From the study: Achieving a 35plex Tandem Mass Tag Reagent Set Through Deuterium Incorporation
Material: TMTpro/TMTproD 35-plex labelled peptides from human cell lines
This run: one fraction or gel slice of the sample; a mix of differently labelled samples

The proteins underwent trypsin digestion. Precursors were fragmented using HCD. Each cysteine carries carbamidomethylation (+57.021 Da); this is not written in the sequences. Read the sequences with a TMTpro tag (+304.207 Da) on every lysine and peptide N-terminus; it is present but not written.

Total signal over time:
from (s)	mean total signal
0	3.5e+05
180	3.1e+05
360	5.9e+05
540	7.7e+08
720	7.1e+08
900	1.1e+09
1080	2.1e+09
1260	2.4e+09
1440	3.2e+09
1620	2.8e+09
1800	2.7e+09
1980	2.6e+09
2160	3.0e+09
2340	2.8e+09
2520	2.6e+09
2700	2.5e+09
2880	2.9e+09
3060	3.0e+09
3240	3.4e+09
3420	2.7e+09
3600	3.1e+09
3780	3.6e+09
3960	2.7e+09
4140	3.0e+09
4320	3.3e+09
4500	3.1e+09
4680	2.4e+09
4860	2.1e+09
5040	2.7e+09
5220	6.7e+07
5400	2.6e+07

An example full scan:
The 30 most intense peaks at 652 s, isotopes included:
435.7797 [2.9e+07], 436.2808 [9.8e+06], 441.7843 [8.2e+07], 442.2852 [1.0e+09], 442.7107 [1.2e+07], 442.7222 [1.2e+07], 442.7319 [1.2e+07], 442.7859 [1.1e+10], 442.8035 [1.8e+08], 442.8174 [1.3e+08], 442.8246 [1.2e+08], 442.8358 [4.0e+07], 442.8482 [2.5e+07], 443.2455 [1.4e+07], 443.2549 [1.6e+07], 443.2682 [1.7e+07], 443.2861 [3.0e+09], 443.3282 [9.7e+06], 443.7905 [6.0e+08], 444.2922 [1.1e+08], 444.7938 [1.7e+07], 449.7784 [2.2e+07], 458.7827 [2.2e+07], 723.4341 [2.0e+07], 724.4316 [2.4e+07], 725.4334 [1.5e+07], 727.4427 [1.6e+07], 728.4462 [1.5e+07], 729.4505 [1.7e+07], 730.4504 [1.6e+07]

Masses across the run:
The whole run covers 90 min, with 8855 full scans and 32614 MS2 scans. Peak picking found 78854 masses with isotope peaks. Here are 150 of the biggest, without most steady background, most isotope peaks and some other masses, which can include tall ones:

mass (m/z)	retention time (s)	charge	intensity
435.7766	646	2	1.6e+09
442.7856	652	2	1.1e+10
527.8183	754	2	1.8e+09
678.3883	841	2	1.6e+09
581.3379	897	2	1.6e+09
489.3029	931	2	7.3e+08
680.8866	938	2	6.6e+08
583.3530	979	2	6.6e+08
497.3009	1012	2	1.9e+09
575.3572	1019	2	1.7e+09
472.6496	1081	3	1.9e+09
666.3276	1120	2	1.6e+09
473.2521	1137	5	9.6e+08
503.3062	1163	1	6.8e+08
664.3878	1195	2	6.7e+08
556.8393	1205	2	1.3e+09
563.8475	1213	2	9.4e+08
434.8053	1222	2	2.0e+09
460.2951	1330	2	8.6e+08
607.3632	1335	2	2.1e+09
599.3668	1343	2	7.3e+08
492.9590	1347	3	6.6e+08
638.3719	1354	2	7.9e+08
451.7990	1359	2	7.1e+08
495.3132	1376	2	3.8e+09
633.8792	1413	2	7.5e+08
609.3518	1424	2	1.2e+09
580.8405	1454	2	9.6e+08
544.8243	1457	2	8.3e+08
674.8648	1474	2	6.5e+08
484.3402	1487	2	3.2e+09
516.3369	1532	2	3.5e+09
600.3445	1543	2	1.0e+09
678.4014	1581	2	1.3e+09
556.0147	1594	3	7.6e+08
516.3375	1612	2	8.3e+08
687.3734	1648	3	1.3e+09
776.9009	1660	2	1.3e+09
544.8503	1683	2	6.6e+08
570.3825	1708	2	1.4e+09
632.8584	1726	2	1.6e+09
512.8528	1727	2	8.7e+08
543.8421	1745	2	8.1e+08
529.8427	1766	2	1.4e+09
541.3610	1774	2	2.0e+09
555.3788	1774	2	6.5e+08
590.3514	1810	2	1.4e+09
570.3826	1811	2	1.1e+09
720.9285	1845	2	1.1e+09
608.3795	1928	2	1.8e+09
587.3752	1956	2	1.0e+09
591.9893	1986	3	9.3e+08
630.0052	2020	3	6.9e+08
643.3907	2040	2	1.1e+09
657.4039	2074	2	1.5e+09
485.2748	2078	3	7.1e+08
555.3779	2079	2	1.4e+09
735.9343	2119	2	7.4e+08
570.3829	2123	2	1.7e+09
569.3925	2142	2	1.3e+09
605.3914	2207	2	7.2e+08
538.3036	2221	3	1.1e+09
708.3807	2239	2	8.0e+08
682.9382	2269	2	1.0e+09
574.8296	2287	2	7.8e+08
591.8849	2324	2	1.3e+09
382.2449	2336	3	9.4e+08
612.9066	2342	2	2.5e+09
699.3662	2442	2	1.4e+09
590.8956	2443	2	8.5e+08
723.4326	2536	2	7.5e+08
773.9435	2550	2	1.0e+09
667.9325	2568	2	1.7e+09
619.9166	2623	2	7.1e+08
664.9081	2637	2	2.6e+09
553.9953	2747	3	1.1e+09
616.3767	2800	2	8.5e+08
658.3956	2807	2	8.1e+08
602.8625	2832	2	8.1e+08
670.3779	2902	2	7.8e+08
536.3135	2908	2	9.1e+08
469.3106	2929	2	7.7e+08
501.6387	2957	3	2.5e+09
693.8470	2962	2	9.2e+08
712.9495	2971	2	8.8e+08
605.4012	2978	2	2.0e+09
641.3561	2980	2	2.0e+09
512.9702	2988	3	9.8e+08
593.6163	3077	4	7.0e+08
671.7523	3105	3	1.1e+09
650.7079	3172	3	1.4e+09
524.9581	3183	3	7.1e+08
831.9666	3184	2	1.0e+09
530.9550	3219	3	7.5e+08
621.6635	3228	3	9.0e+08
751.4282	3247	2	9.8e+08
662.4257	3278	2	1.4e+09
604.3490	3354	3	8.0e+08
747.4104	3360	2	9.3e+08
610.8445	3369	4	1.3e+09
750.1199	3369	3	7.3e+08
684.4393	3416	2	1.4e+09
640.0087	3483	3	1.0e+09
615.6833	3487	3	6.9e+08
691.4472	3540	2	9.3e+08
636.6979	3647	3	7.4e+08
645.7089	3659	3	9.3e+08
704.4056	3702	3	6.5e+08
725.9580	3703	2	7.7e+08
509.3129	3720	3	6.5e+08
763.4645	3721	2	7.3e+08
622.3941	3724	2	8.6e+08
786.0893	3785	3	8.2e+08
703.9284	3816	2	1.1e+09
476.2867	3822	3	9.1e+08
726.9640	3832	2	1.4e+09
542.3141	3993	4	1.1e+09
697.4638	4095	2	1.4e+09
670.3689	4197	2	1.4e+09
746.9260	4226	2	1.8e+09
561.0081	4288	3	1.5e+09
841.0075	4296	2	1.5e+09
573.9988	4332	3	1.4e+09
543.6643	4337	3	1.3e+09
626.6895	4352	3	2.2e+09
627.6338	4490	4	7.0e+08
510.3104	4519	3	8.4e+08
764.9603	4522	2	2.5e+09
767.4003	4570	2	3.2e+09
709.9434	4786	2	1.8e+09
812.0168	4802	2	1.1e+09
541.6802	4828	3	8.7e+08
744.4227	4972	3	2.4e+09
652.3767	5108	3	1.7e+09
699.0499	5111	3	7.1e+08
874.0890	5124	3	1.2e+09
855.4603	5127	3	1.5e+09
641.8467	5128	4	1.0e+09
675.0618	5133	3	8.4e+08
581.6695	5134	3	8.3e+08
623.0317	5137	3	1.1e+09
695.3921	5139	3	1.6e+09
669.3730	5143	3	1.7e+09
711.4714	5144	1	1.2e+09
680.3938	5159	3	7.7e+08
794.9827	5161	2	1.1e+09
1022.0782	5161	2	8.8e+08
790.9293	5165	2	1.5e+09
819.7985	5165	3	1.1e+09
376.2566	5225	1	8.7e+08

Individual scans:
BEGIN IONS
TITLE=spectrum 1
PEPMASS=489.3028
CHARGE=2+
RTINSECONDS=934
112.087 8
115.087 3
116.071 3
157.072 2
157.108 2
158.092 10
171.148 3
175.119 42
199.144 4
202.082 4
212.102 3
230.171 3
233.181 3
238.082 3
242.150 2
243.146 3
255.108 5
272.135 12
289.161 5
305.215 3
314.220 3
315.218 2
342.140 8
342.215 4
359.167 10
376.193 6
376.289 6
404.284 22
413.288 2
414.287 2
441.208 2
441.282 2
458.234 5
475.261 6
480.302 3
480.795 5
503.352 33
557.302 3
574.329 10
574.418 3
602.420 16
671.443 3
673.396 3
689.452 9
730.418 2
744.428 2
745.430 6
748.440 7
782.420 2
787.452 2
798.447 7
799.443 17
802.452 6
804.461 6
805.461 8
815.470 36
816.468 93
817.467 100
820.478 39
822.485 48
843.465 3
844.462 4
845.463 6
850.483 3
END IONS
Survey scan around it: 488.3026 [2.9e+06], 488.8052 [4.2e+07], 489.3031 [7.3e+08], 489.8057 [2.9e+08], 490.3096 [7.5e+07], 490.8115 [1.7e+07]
Peaks accounted for:
175.119  y(1)+
289.161  y(3)+
376.193  y(4)+
475.261  y(5)+
574.329  y(6)+
404.284  b(1)+
503.352  b(2)+
602.420  b(3)+
689.452  b(4)+
157.108  y(1)-H2O+
158.092  y(1)-NH3+
272.135  y(3)-NH3+
359.167  y(4)-NH3+
458.234  y(5)-NH3+
557.302  y(6)-NH3+
671.443  b(4)-H2O+
376.289  a(1)+
480.302  parent-H2O++
480.795  parent-NH3++
202.082  internal-SGG
112.087  imm. R-NH3
305.215  whole tag
Proposed peptide: VVVSGGR (0.90)
Source protein: Electron transfer flavoprotein subunit alpha, mitochondrial (ETFA, P13804)

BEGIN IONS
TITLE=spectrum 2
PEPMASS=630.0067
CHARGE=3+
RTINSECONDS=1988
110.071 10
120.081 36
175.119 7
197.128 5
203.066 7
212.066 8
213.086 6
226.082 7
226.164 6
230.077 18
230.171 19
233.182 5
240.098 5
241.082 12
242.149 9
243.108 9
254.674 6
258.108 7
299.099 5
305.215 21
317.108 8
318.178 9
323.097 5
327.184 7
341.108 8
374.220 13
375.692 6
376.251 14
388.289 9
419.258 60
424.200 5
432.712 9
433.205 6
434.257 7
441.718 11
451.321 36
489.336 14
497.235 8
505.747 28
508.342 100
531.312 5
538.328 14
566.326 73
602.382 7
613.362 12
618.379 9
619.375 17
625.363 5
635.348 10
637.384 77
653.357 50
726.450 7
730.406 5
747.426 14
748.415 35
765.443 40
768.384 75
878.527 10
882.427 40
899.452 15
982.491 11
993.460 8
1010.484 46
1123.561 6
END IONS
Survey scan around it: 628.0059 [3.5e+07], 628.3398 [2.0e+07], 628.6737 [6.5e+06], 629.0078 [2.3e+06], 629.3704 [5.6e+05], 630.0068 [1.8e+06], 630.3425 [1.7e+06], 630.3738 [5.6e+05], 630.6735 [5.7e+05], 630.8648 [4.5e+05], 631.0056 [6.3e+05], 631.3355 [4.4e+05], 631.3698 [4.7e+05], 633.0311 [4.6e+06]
Peaks accounted for:
451.321  y(1)+
226.164  y(1)++
508.342  y(2)+
254.674  y(2)++
637.384  y(3)+
765.443  y(4)+
878.527  y(5)+
419.258  b(1)+
566.326  b(2)+
653.357  b(3)+
768.384  b(4)+
882.427  b(5)+
1010.484  b(6)+
1123.561  b(7)+
619.375  y(3)-H2O+
747.426  y(4)-H2O+
748.415  y(4)-NH3+
374.220  y(4)-H2O++
635.348  b(3)-H2O+
993.460  b(6)-NH3+
538.328  a(2)+
625.363  a(3)+
982.491  a(6)+
203.066  internal-SD
230.077  internal-DN
240.098  internal-QE-H2O
242.149  internal-QL
243.108  internal-NQ
258.108  internal-QE
299.099  internal-SDN-H2O
317.108  internal-SDN
120.081  imm. F
305.215  whole tag
Proposed peptide: NFSDNQLQEGK (0.99)
Source protein: Transgelin-2 (TAGLN2, P37802)

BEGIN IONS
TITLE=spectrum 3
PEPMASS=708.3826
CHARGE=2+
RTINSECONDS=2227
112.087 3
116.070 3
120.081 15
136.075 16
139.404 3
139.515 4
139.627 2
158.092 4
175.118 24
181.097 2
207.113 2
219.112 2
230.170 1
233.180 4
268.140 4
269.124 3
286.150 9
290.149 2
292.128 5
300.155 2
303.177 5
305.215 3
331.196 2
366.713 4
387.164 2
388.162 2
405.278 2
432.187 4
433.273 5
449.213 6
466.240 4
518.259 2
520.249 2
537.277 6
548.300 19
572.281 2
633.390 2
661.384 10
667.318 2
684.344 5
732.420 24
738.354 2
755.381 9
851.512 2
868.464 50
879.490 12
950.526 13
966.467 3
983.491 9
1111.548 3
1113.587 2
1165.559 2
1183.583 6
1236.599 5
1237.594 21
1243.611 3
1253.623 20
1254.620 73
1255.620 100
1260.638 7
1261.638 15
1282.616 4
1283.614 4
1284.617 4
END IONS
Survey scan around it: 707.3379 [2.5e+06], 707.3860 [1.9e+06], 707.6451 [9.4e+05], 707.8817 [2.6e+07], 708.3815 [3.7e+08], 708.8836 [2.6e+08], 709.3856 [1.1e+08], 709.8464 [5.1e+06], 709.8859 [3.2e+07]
Peaks accounted for:
175.118  y(1)+
303.177  y(2)+
466.240  y(3)+
537.277  y(4)+
684.344  y(5)+
755.381  y(6)+
868.464  y(7)+
983.491  y(8)+
433.273  b(1)+
548.300  b(2)+
661.384  b(3)+
732.420  b(4)+
879.490  b(5)+
950.526  b(6)+
1113.587  b(7)+
158.092  y(1)-NH3+
286.150  y(2)-NH3+
449.213  y(3)-NH3+
520.249  y(4)-NH3+
667.318  y(5)-NH3+
738.354  y(6)-NH3+
966.467  y(8)-NH3+
405.278  a(1)+
633.390  a(3)+
219.112  internal-AF
290.149  internal-AFA
292.128  internal-YQ
300.155  internal-DIA
112.087  imm. R-NH3
120.081  imm. F
136.075  imm. Y
305.215  whole tag
Proposed peptide: QDIAFAYQR (0.99)
Source protein: Annexin A2 (ANXA2, P07355)

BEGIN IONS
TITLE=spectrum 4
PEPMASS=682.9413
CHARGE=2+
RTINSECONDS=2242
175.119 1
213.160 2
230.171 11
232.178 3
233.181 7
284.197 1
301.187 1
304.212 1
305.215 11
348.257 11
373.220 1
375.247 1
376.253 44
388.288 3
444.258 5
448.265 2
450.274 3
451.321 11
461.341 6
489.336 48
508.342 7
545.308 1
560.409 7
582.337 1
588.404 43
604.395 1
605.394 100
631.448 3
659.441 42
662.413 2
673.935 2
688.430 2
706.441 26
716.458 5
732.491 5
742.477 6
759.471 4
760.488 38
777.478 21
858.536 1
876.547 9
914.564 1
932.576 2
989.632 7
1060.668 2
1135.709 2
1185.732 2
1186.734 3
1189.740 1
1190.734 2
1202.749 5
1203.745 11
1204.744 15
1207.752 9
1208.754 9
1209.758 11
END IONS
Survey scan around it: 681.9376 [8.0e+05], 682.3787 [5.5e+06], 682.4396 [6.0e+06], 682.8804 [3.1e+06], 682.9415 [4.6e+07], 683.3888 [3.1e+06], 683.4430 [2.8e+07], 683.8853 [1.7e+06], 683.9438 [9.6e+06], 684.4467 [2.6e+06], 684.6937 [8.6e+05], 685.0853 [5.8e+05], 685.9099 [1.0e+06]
Peaks accounted for:
451.321  y(1)+
508.342  y(2)+
605.394  y(3)+
706.441  y(4)+
777.478  y(5)+
876.547  y(6)+
989.632  y(7)+
376.253  b(1)+
489.336  b(2)+
588.404  b(3)+
659.441  b(4)+
760.488  b(5)+
914.564  b(7)+
688.430  y(4)-H2O+
759.471  y(5)-H2O+
858.536  y(6)-H2O+
742.477  b(5)-H2O+
348.257  a(1)+
461.341  a(2)+
560.409  a(3)+
631.448  a(4)+
732.491  a(5)+
673.935  parent-H2O++
213.160  internal-LV
284.197  internal-LVA
305.215  whole tag
Proposed peptide: ALVATPGK (0.99)
Source protein: Nucleolin (NCL, P19338)

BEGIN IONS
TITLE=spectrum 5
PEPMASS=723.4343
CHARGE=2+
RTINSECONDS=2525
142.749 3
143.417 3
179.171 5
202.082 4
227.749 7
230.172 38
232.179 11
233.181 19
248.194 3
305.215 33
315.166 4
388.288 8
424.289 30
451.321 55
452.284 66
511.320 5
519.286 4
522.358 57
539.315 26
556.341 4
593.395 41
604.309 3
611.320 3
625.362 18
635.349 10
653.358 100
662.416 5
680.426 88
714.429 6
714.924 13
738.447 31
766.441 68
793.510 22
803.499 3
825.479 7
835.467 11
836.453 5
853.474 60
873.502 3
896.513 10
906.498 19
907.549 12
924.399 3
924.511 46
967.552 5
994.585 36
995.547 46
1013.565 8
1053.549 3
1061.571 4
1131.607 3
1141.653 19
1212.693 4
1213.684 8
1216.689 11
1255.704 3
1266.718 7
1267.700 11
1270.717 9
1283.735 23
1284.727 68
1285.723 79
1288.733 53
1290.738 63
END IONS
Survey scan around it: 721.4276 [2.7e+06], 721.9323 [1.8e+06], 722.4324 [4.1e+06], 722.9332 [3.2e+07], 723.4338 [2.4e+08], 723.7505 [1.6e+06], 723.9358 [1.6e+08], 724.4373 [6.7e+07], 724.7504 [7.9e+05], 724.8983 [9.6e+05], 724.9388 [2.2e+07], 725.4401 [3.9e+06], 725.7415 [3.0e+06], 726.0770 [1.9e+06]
Peaks accounted for:
451.321  y(1)+
522.358  y(2)+
593.395  y(3)+
680.426  y(4)+
793.510  y(5)+
907.549  y(6)+
994.585  y(7)+
452.284  b(1)+
539.315  b(2)+
653.358  b(3)+
766.441  b(4)+
853.474  b(5)+
924.511  b(6)+
995.547  b(7)+
662.416  y(4)-H2O+
635.349  b(3)-H2O+
835.467  b(5)-H2O+
836.453  b(5)-NH3+
906.498  b(6)-H2O+
424.289  a(1)+
511.320  a(2)+
625.362  a(3)+
738.447  a(4)+
825.479  a(5)+
896.513  a(6)+
967.552  a(7)+
714.429  parent-H2O++
714.924  parent-NH3++
202.082  internal-SN
315.166  internal-SNI
305.215  whole tag
Proposed peptide: FSNISAAK (0.99)
Source protein: T-complex protein 1 subunit delta (CCT4, P50991) (or a close relative)

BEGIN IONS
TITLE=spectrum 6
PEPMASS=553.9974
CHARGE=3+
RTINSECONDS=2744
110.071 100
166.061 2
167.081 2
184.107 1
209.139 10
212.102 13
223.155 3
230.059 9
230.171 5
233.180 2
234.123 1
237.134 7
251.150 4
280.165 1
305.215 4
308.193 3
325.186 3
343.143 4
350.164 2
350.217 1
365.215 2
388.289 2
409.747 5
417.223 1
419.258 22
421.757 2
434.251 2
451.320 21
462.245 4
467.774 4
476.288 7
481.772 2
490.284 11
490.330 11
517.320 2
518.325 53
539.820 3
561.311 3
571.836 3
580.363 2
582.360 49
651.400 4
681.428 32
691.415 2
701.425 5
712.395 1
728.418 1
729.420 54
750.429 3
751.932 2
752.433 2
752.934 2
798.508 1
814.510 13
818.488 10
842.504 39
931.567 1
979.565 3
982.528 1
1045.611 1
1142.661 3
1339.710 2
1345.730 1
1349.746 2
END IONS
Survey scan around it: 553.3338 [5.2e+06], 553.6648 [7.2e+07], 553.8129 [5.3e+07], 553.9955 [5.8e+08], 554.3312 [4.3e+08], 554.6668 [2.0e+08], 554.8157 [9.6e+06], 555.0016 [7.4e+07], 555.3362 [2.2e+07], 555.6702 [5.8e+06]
Peaks accounted for:
451.320  y(1)+
582.360  y(2)+
681.428  y(3)+
818.488  y(4)+
409.747  y(4)++
931.567  y(5)+
1045.611  y(6)+
1142.661  y(7)+
571.836  y(7)++
419.258  b(1)+
518.325  b(2)+
729.420  b(4)+
842.504  b(5)+
979.565  b(6)+
490.284  b(6)++
539.820  b(7)++
712.395  b(4)-NH3+
481.772  b(6)-NH3++
490.330  a(2)+
701.425  a(4)+
814.510  a(5)+
184.107  internal-PN-CO
209.139  internal-HV-CO
212.102  internal-PN
223.155  internal-LH-CO
237.134  internal-HV
251.150  internal-LH
325.186  internal-PNL
350.217  internal-LHV
462.245  internal-PNLH
561.311  internal-PNLHV
110.071  imm. H
305.215  whole tag
Proposed peptide: NVPNLHVMK (0.99)
Source protein: Small ribosomal subunit protein eS10 (RPS10, P46783) (or a close relative)

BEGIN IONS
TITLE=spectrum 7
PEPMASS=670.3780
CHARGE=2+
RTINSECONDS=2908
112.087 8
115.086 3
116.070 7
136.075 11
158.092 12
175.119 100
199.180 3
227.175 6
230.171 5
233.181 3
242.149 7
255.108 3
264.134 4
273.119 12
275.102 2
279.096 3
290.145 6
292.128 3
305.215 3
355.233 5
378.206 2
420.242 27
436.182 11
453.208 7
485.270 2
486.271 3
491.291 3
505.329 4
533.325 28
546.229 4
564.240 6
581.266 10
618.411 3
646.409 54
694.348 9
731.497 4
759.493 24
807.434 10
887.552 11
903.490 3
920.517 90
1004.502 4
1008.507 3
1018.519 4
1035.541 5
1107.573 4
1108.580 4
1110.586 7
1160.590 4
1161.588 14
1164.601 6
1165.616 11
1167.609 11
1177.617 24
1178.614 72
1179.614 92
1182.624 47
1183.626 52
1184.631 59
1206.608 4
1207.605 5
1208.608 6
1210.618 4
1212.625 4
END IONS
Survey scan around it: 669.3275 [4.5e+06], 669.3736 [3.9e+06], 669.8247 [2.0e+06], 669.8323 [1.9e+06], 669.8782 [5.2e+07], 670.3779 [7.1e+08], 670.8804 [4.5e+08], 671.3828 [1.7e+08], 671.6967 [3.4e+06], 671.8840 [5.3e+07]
Peaks accounted for:
175.119  y(1)+
290.145  y(2)+
453.208  y(3)+
581.266  y(4)+
694.348  y(5)+
807.434  y(6)+
920.517  y(7)+
420.242  b(1)+
533.325  b(2)+
646.409  b(3)+
759.493  b(4)+
887.552  b(5)+
158.092  y(1)-NH3+
273.119  y(2)-NH3+
436.182  y(3)-NH3+
564.240  y(4)-NH3+
903.490  y(7)-NH3+
505.329  a(2)+
618.411  a(3)+
731.497  a(4)+
199.180  internal-IL-CO
227.175  internal-IL
242.149  internal-IQ
264.134  internal-QY-CO
279.096  internal-YD
292.128  internal-QY
355.233  internal-LIQ
112.087  imm. R-NH3
136.075  imm. Y
305.215  whole tag
Proposed peptide: DILIQYDR (0.99)
Source protein: Small ribosomal subunit protein uS9 (RPS16, P62249)

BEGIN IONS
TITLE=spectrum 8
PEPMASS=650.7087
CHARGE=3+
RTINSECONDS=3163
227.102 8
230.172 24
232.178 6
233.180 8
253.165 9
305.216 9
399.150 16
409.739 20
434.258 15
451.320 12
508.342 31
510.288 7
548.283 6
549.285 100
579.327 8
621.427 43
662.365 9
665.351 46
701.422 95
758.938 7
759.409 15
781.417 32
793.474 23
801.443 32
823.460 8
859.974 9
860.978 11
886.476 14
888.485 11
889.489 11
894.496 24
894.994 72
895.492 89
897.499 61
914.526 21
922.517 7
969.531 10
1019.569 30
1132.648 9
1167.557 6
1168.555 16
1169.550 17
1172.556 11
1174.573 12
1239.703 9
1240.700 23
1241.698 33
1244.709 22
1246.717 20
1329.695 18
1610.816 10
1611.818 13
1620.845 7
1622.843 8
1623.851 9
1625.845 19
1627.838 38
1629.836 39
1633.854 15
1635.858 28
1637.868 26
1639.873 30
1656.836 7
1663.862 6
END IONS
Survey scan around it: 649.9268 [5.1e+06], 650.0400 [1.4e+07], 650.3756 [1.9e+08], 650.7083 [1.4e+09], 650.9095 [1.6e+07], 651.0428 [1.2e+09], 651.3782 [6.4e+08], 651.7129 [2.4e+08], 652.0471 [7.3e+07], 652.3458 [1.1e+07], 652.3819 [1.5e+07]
Peaks accounted for:
451.320  y(1)+
508.342  y(2)+
621.427  y(3)+
793.474  y(5)+
922.517  y(6)+
1019.569  y(7)+
510.288  y(7)++
1132.648  y(8)+
701.422  y(10)++
758.938  y(11)++
434.258  b(1)+
549.285  b(2)+
662.365  b(3)+
409.739  b(4)++
579.327  b(7)++
1329.695  b(9)+
665.351  b(9)++
801.443  b(4)-NH3+
914.526  b(5)-NH3+
399.150  internal-PEGD
305.216  whole tag
Proposed peptide: EDLRLPEGDLGK (0.99)
Source protein: Eukaryotic translation initiation factor 5A-1 (EIF5A, P63241) (or a close relative)

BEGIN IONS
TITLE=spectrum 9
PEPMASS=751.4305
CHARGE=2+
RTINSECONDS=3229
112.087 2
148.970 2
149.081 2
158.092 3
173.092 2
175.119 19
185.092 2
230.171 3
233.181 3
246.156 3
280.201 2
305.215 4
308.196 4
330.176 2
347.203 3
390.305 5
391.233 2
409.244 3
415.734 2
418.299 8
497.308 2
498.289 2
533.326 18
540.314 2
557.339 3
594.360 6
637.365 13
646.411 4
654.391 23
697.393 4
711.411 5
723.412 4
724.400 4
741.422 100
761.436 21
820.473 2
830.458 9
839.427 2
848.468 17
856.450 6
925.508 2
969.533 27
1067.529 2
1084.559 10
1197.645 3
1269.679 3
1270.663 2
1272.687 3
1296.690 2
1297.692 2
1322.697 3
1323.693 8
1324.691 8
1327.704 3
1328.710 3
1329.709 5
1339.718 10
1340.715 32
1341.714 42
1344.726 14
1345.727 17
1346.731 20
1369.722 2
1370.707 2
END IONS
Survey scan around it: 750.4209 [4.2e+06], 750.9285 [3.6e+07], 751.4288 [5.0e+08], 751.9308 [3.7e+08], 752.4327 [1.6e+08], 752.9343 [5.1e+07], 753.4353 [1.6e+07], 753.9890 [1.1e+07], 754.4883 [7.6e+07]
Peaks accounted for:
175.119  y(1)+
246.156  y(2)+
347.203  y(3)+
557.339  y(5)+
654.391  y(6)+
741.422  y(7)+
856.450  y(8)+
969.533  y(9)+
1084.559  y(10)+
418.299  b(1)+
533.326  b(2)+
646.411  b(3)+
761.436  b(4)+
848.468  b(5)+
158.092  y(1)-NH3+
330.176  y(3)-NH3+
540.314  y(5)-NH3+
637.365  y(6)-NH3+
723.412  y(7)-H2O+
724.400  y(7)-NH3+
839.427  y(8)-NH3+
1067.529  y(10)-NH3+
830.458  b(5)-H2O+
390.305  a(1)+
820.473  a(5)+
173.092  internal-TA
185.092  internal-SP
308.196  internal-PPI
409.244  internal-PPIT
112.087  imm. R-NH3
305.215  whole tag
Proposed peptide: LDIDSPPITAR (0.99)
Source protein: Pyruvate kinase PKM (PKM, P14618)

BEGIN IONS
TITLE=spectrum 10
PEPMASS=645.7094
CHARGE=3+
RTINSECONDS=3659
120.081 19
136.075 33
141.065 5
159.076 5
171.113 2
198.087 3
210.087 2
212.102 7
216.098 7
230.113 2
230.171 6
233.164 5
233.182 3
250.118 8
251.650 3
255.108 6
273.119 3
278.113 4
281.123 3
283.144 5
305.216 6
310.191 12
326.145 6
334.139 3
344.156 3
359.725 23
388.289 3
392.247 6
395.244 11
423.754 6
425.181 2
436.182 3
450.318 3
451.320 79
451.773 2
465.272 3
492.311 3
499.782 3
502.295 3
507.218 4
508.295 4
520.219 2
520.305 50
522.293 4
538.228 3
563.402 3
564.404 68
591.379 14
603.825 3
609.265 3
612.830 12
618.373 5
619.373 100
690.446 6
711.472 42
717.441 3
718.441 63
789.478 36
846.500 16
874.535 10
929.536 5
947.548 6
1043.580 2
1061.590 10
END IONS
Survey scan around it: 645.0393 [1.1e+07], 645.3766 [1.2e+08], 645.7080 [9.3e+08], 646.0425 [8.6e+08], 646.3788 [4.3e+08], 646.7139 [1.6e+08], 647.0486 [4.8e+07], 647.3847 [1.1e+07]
Peaks accounted for:
451.320  y(1)+
564.404  y(2)+
711.472  y(3)+
874.535  y(4)+
392.247  b(1)+
520.305  b(2)+
619.373  b(3)+
718.441  b(4)+
789.478  b(5)+
846.500  b(6)+
947.548  b(7)+
1061.590  b(8)+
502.295  b(2)-H2O+
929.536  b(7)-H2O+
1043.580  b(8)-H2O+
492.311  a(2)+
591.379  a(3)+
690.446  a(4)+
141.065  internal-GT-H2O
159.076  internal-GT
171.113  internal-VA
198.087  internal-TN-H2O
212.102  internal-AGT-H2O
216.098  internal-TN
230.113  internal-AGT
250.118  internal-NY-CO
255.108  internal-GTN-H2O
273.119  internal-GTN
278.113  internal-NY
344.156  internal-AGTN
425.181  internal-NYF
436.182  internal-GTNY
120.081  imm. F
136.075  imm. Y
305.216  whole tag
Proposed peptide: SQVVAGTNYFIK (0.99)
Source protein: Cystatin-B (CSTB, P04080)

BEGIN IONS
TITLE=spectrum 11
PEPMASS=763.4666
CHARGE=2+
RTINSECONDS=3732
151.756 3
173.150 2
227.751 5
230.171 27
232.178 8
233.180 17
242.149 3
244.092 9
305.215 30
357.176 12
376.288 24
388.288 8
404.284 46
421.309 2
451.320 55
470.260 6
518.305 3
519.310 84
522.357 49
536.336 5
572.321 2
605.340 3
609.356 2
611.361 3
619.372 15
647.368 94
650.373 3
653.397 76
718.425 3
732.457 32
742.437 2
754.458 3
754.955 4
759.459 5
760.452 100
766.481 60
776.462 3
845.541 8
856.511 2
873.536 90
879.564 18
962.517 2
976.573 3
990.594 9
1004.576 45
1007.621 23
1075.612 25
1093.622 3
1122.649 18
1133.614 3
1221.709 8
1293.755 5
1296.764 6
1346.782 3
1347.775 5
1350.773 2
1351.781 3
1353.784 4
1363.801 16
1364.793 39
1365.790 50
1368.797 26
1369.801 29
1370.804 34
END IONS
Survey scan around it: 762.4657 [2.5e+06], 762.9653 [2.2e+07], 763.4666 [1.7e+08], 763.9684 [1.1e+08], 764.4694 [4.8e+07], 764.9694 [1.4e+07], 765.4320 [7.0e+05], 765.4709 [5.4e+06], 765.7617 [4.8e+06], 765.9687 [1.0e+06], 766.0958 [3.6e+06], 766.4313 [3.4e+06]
Peaks accounted for:
451.320  y(1)+
522.357  y(2)+
653.397  y(3)+
766.481  y(4)+
879.564  y(5)+
1007.621  y(6)+
1122.649  y(7)+
404.284  b(1)+
519.310  b(2)+
647.368  b(3)+
760.452  b(4)+
873.536  b(5)+
1004.576  b(6)+
1075.612  b(7)+
990.594  y(6)-NH3+
742.437  b(4)-H2O+
856.511  b(5)-NH3+
376.288  a(1)+
619.372  a(3)+
732.457  a(4)+
845.541  a(5)+
754.458  parent-H2O++
754.955  parent-NH3++
242.149  internal-QI
244.092  internal-DQ
357.176  internal-DQI
470.260  internal-DQII
305.215  whole tag
Proposed peptide: VDQIIMAK (0.99)
Source protein: T-complex protein 1 subunit theta (CCT8, P50990)

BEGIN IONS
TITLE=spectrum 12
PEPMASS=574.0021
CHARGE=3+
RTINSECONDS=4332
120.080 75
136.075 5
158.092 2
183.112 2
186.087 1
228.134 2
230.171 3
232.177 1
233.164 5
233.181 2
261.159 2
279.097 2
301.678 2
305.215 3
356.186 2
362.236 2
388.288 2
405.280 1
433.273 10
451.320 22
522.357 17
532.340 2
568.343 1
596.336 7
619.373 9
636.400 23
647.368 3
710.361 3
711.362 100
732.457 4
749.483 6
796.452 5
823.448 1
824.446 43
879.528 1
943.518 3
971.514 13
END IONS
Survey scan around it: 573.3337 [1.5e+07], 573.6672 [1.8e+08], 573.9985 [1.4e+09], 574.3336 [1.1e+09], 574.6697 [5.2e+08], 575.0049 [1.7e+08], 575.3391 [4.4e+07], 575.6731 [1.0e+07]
Peaks accounted for:
451.320  y(1)+
522.357  y(2)+
636.400  y(3)+
749.483  y(4)+
362.236  b(1)+
433.273  b(2)+
596.336  b(3)+
711.362  b(4)+
824.446  b(5)+
971.514  b(6)+
619.373  y(3)-NH3+
732.457  y(4)-NH3+
879.528  y(5)-NH3+
405.280  a(2)+
568.343  a(3)+
796.452  a(5)+
943.518  a(6)+
158.092  internal-NA-CO
186.087  internal-NA
228.134  internal-LN
233.164  internal-IF-CO
261.159  internal-IF
279.097  internal-YD
120.080  imm. F
136.075  imm. Y
305.215  whole tag
Proposed peptide: GAYDIFLNAK (0.99)
Source protein: Leucine-rich PPR motif-containing protein, mitochondrial (LRPPRC, P42704)

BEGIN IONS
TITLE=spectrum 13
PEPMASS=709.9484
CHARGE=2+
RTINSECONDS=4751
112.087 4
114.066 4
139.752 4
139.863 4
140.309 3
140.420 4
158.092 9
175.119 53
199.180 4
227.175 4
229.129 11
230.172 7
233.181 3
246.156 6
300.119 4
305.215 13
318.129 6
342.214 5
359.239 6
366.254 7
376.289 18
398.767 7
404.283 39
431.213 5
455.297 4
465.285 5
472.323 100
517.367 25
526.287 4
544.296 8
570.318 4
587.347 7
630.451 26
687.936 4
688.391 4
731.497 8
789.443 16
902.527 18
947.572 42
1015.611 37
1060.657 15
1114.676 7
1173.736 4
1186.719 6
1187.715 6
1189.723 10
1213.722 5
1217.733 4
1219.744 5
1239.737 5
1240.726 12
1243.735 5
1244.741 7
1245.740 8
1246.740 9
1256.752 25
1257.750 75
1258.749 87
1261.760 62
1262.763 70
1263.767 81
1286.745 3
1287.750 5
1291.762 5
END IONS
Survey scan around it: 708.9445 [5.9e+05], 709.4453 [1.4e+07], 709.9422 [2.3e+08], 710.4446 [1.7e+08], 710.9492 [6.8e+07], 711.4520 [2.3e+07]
Peaks accounted for:
175.119  y(1)+
246.156  y(2)+
359.239  y(3)+
472.323  y(4)+
587.347  y(5)+
688.391  y(6)+
789.443  y(7)+
902.527  y(8)+
1015.611  y(9)+
404.283  b(1)+
517.367  b(2)+
630.451  b(3)+
731.497  b(4)+
947.572  b(6)+
1060.657  b(7)+
1173.736  b(8)+
158.092  y(1)-NH3+
229.129  y(2)-NH3+
342.214  y(3)-NH3+
455.297  y(4)-NH3+
570.318  y(5)-NH3+
376.289  a(1)+
199.180  internal-LI-CO
227.175  internal-LI
300.119  internal-TTD-H2O
318.129  internal-TTD
431.213  internal-ITTD
112.087  imm. R-NH3
305.215  whole tag
Proposed peptide: VLITTDLLAR (0.99)
Source protein: Eukaryotic initiation factor 4A-I (EIF4A1, P60842) (or a close relative)

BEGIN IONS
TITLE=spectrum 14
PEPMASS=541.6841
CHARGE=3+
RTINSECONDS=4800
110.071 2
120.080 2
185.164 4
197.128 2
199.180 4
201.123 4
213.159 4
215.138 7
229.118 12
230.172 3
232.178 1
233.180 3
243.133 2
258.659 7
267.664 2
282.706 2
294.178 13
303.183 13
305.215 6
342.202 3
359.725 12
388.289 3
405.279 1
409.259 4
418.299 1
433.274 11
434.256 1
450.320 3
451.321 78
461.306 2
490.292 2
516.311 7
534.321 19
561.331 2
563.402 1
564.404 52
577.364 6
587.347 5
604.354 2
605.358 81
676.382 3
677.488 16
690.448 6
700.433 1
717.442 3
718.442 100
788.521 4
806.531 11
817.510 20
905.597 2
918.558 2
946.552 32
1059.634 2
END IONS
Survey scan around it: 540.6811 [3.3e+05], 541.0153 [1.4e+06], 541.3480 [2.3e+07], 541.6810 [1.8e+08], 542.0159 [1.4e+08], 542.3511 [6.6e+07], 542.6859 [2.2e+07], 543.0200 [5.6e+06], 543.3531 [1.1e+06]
Peaks accounted for:
451.321  y(1)+
564.404  y(2)+
282.706  y(2)++
677.488  y(3)+
806.531  y(4)+
905.597  y(5)+
433.274  b(1)+
534.321  b(2)+
605.358  b(3)+
718.442  b(4)+
817.510  b(5)+
946.552  b(6)+
1059.634  b(7)+
788.521  y(4)-H2O+
516.311  b(2)-H2O+
587.347  b(3)-H2O+
700.433  b(4)-H2O+
405.279  a(1)+
577.364  a(3)+
690.448  a(4)+
918.558  a(6)+
185.164  internal-LV-CO
201.123  internal-VE-CO
213.159  internal-LV
215.138  internal-EL-CO
229.118  internal-VE
243.133  internal-EL
342.202  internal-LVE
305.215  whole tag
Proposed peptide: QTALVELLK (0.99)
Source protein: Albumin (ALB, P02769, Bos taurus), a common contaminant

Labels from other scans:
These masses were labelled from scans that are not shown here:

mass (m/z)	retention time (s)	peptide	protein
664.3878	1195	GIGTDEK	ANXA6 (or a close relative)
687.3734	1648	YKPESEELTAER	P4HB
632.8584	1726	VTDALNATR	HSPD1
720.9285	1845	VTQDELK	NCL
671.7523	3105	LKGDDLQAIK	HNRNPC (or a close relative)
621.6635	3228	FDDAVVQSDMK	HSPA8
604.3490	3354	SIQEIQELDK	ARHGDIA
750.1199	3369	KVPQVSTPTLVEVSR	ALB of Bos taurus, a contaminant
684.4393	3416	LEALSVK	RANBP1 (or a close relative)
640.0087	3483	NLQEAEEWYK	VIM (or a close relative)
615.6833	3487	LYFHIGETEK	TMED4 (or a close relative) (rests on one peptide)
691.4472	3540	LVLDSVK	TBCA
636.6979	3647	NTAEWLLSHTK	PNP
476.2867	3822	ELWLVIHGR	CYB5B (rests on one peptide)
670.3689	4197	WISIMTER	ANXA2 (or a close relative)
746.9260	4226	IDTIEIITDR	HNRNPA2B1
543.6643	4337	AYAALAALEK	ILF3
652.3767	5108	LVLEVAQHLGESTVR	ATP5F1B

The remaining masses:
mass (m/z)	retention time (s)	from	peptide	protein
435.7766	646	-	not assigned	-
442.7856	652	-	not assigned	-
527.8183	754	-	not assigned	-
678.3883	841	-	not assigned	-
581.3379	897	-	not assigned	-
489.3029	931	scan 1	VVVSGGR	ETFA
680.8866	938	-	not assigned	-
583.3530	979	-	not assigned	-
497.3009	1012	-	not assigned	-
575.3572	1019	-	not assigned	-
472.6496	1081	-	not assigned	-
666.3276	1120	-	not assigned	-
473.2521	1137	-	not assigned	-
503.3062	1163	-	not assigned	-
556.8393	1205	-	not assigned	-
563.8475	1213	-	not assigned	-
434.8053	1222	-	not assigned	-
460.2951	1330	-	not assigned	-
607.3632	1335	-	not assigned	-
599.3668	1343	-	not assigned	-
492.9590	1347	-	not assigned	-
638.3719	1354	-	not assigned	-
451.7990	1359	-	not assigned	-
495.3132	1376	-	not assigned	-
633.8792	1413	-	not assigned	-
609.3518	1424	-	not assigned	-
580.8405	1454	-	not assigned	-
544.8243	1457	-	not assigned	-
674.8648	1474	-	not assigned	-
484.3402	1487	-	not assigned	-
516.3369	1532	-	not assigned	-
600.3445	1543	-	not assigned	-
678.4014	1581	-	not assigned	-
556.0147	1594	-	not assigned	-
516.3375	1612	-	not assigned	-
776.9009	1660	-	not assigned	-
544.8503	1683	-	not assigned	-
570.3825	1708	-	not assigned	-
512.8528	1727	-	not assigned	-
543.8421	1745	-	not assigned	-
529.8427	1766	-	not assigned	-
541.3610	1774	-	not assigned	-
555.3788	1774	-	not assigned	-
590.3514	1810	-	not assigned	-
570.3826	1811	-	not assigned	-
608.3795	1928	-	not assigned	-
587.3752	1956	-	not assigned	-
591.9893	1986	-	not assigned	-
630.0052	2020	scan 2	NFSDNQLQEGK	TAGLN2
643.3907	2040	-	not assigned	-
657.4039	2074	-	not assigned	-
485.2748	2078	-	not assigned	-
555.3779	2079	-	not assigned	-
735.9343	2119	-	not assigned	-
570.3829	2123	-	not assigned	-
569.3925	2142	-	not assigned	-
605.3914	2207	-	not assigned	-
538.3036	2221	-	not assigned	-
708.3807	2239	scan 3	QDIAFAYQR	ANXA2
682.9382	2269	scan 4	ALVATPGK	NCL
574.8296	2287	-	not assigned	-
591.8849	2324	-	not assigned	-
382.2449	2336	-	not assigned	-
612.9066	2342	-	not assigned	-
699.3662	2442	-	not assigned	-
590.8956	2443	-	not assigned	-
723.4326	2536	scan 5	FSNISAAK	CCT4 (or a close relative)
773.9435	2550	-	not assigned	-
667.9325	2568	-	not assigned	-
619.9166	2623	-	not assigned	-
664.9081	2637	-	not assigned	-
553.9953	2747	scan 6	NVPNLHVMK	RPS10 (or a close relative)
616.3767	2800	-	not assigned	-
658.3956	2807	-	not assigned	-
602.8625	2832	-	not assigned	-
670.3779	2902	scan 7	DILIQYDR	RPS16
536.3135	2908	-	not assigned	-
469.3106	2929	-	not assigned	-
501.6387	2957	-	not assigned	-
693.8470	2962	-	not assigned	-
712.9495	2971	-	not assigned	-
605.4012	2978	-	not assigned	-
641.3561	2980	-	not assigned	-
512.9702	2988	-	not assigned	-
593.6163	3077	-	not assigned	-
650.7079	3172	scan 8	EDLRLPEGDLGK	EIF5A (or a close relative)
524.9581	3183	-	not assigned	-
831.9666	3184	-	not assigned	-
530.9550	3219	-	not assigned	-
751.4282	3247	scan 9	LDIDSPPITAR	PKM
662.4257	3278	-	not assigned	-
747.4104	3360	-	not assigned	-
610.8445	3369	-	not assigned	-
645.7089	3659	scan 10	SQVVAGTNYFIK	CSTB
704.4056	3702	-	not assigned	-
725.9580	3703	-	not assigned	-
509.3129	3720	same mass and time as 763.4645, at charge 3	VDQIIMAK	CCT8
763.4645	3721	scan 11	VDQIIMAK	CCT8
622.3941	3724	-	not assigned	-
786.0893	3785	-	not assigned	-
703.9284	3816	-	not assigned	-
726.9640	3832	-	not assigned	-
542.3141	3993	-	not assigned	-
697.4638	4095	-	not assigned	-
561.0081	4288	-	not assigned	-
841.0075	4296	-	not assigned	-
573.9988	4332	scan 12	GAYDIFLNAK	LRPPRC
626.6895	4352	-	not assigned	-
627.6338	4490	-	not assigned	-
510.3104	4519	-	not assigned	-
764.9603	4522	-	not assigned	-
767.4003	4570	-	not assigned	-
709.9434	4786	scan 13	VLITTDLLAR	EIF4A1 (or a close relative)
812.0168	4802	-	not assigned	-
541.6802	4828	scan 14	QTALVELLK	ALB of Bos taurus, a contaminant
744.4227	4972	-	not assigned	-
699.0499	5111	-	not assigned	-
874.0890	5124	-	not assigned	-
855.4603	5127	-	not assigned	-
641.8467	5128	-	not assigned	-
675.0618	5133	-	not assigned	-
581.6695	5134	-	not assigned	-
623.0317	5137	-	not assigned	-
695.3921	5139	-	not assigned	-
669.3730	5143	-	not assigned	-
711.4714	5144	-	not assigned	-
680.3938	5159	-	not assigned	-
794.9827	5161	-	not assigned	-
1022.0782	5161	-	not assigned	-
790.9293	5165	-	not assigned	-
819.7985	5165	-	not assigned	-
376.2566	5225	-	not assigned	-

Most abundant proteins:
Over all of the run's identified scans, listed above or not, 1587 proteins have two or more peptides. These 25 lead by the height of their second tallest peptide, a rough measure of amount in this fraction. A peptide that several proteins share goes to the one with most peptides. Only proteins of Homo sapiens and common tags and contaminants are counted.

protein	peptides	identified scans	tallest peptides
Nucleolin (NCL, P19338)	6	19	1.1e+09 1.0e+09 5.4e+08
Annexin A2 (ANXA2, P07355)	10	21	1.4e+09 8.0e+08 4.1e+08
Albumin (ALB, P02769, Bos taurus), a common contaminant	17	26	8.7e+08 7.3e+08 1.7e+08
Elongation factor 2 (EEF2, P13639)	16	29	1.2e+09 6.4e+08 3.9e+08
Stress-70 protein, mitochondrial (HSPA9, P38646)	7	11	7.1e+08 5.4e+08 9.1e+07
Heterogeneous nuclear ribonucleoproteins A2/B1 (HNRNPA2B1, P22626)	13	28	1.8e+09 4.8e+08 6.9e+06
T-complex protein 1 subunit theta (CCT8, P50990)	10	14	7.3e+08 4.8e+08 1.7e+08
10 kDa heat shock protein, mitochondrial (HSPE1, P61604)	6	11	5.4e+08 4.4e+08 4.0e+07
Puromycin-sensitive aminopeptidase (NPEPPS, P55786)	4	5	4.9e+08 4.4e+08 2.1e+08
Heterogeneous nuclear ribonucleoproteins C1/C2 (HNRNPC, P07910)	10	12	1.1e+09 4.1e+08 4.1e+07
Alpha-actinin-4 (ACTN4, O43707)	14	22	4.6e+08 3.9e+08 8.3e+07
14-3-3 protein epsilon (YWHAE, P62258)	10	35	5.7e+08 3.8e+08 5.2e+07
Purine nucleoside phosphorylase (PNP, P00491)	2	2	7.4e+08 3.7e+08
ATP-dependent RNA helicase A (DHX9, Q08211)	7	8	4.3e+08 3.6e+08 1.5e+07
Trifunctional purine biosynthetic protein adenosine-3 (GART, P22102)	5	6	3.8e+08 3.6e+08 1.7e+07
X-ray repair cross-complementing protein 6 (XRCC6, P12956)	7	10	5.4e+08 3.5e+08 1.9e+08
Leucine-rich PPR motif-containing protein, mitochondrial (LRPPRC, P42704)	6	10	1.4e+09 3.4e+08 1.9e+07
Small ribosomal subunit protein eS10 (RPS10, P46783)	5	8	1.1e+09 3.4e+08 1.8e+07
Keratin, type I cytoskeletal 19 (KRT19, P08727)	14	25	4.1e+08 3.3e+08 1.5e+08
T-complex protein 1 subunit beta (CCT2, P78371)	5	13	5.2e+08 3.0e+08 7.4e+05
Clathrin heavy chain 1 (CLTC, Q00610)	12	22	5.0e+08 2.8e+08 1.8e+08
Trifunctional enzyme subunit beta, mitochondrial (HADHB, P55084)	3	7	6.6e+08 2.7e+08 1.1e+07
Polyadenylate-binding protein 1 (PABPC1, P11940)	9	10	6.0e+08 2.6e+08 2.3e+08
Carbonic anhydrase 2 (CA2, P00918)	2	4	4.9e+08 2.6e+08
Peroxiredoxin-1 (PRDX1, Q06830)	8	24	6.1e+08 2.5e+08 8.2e+07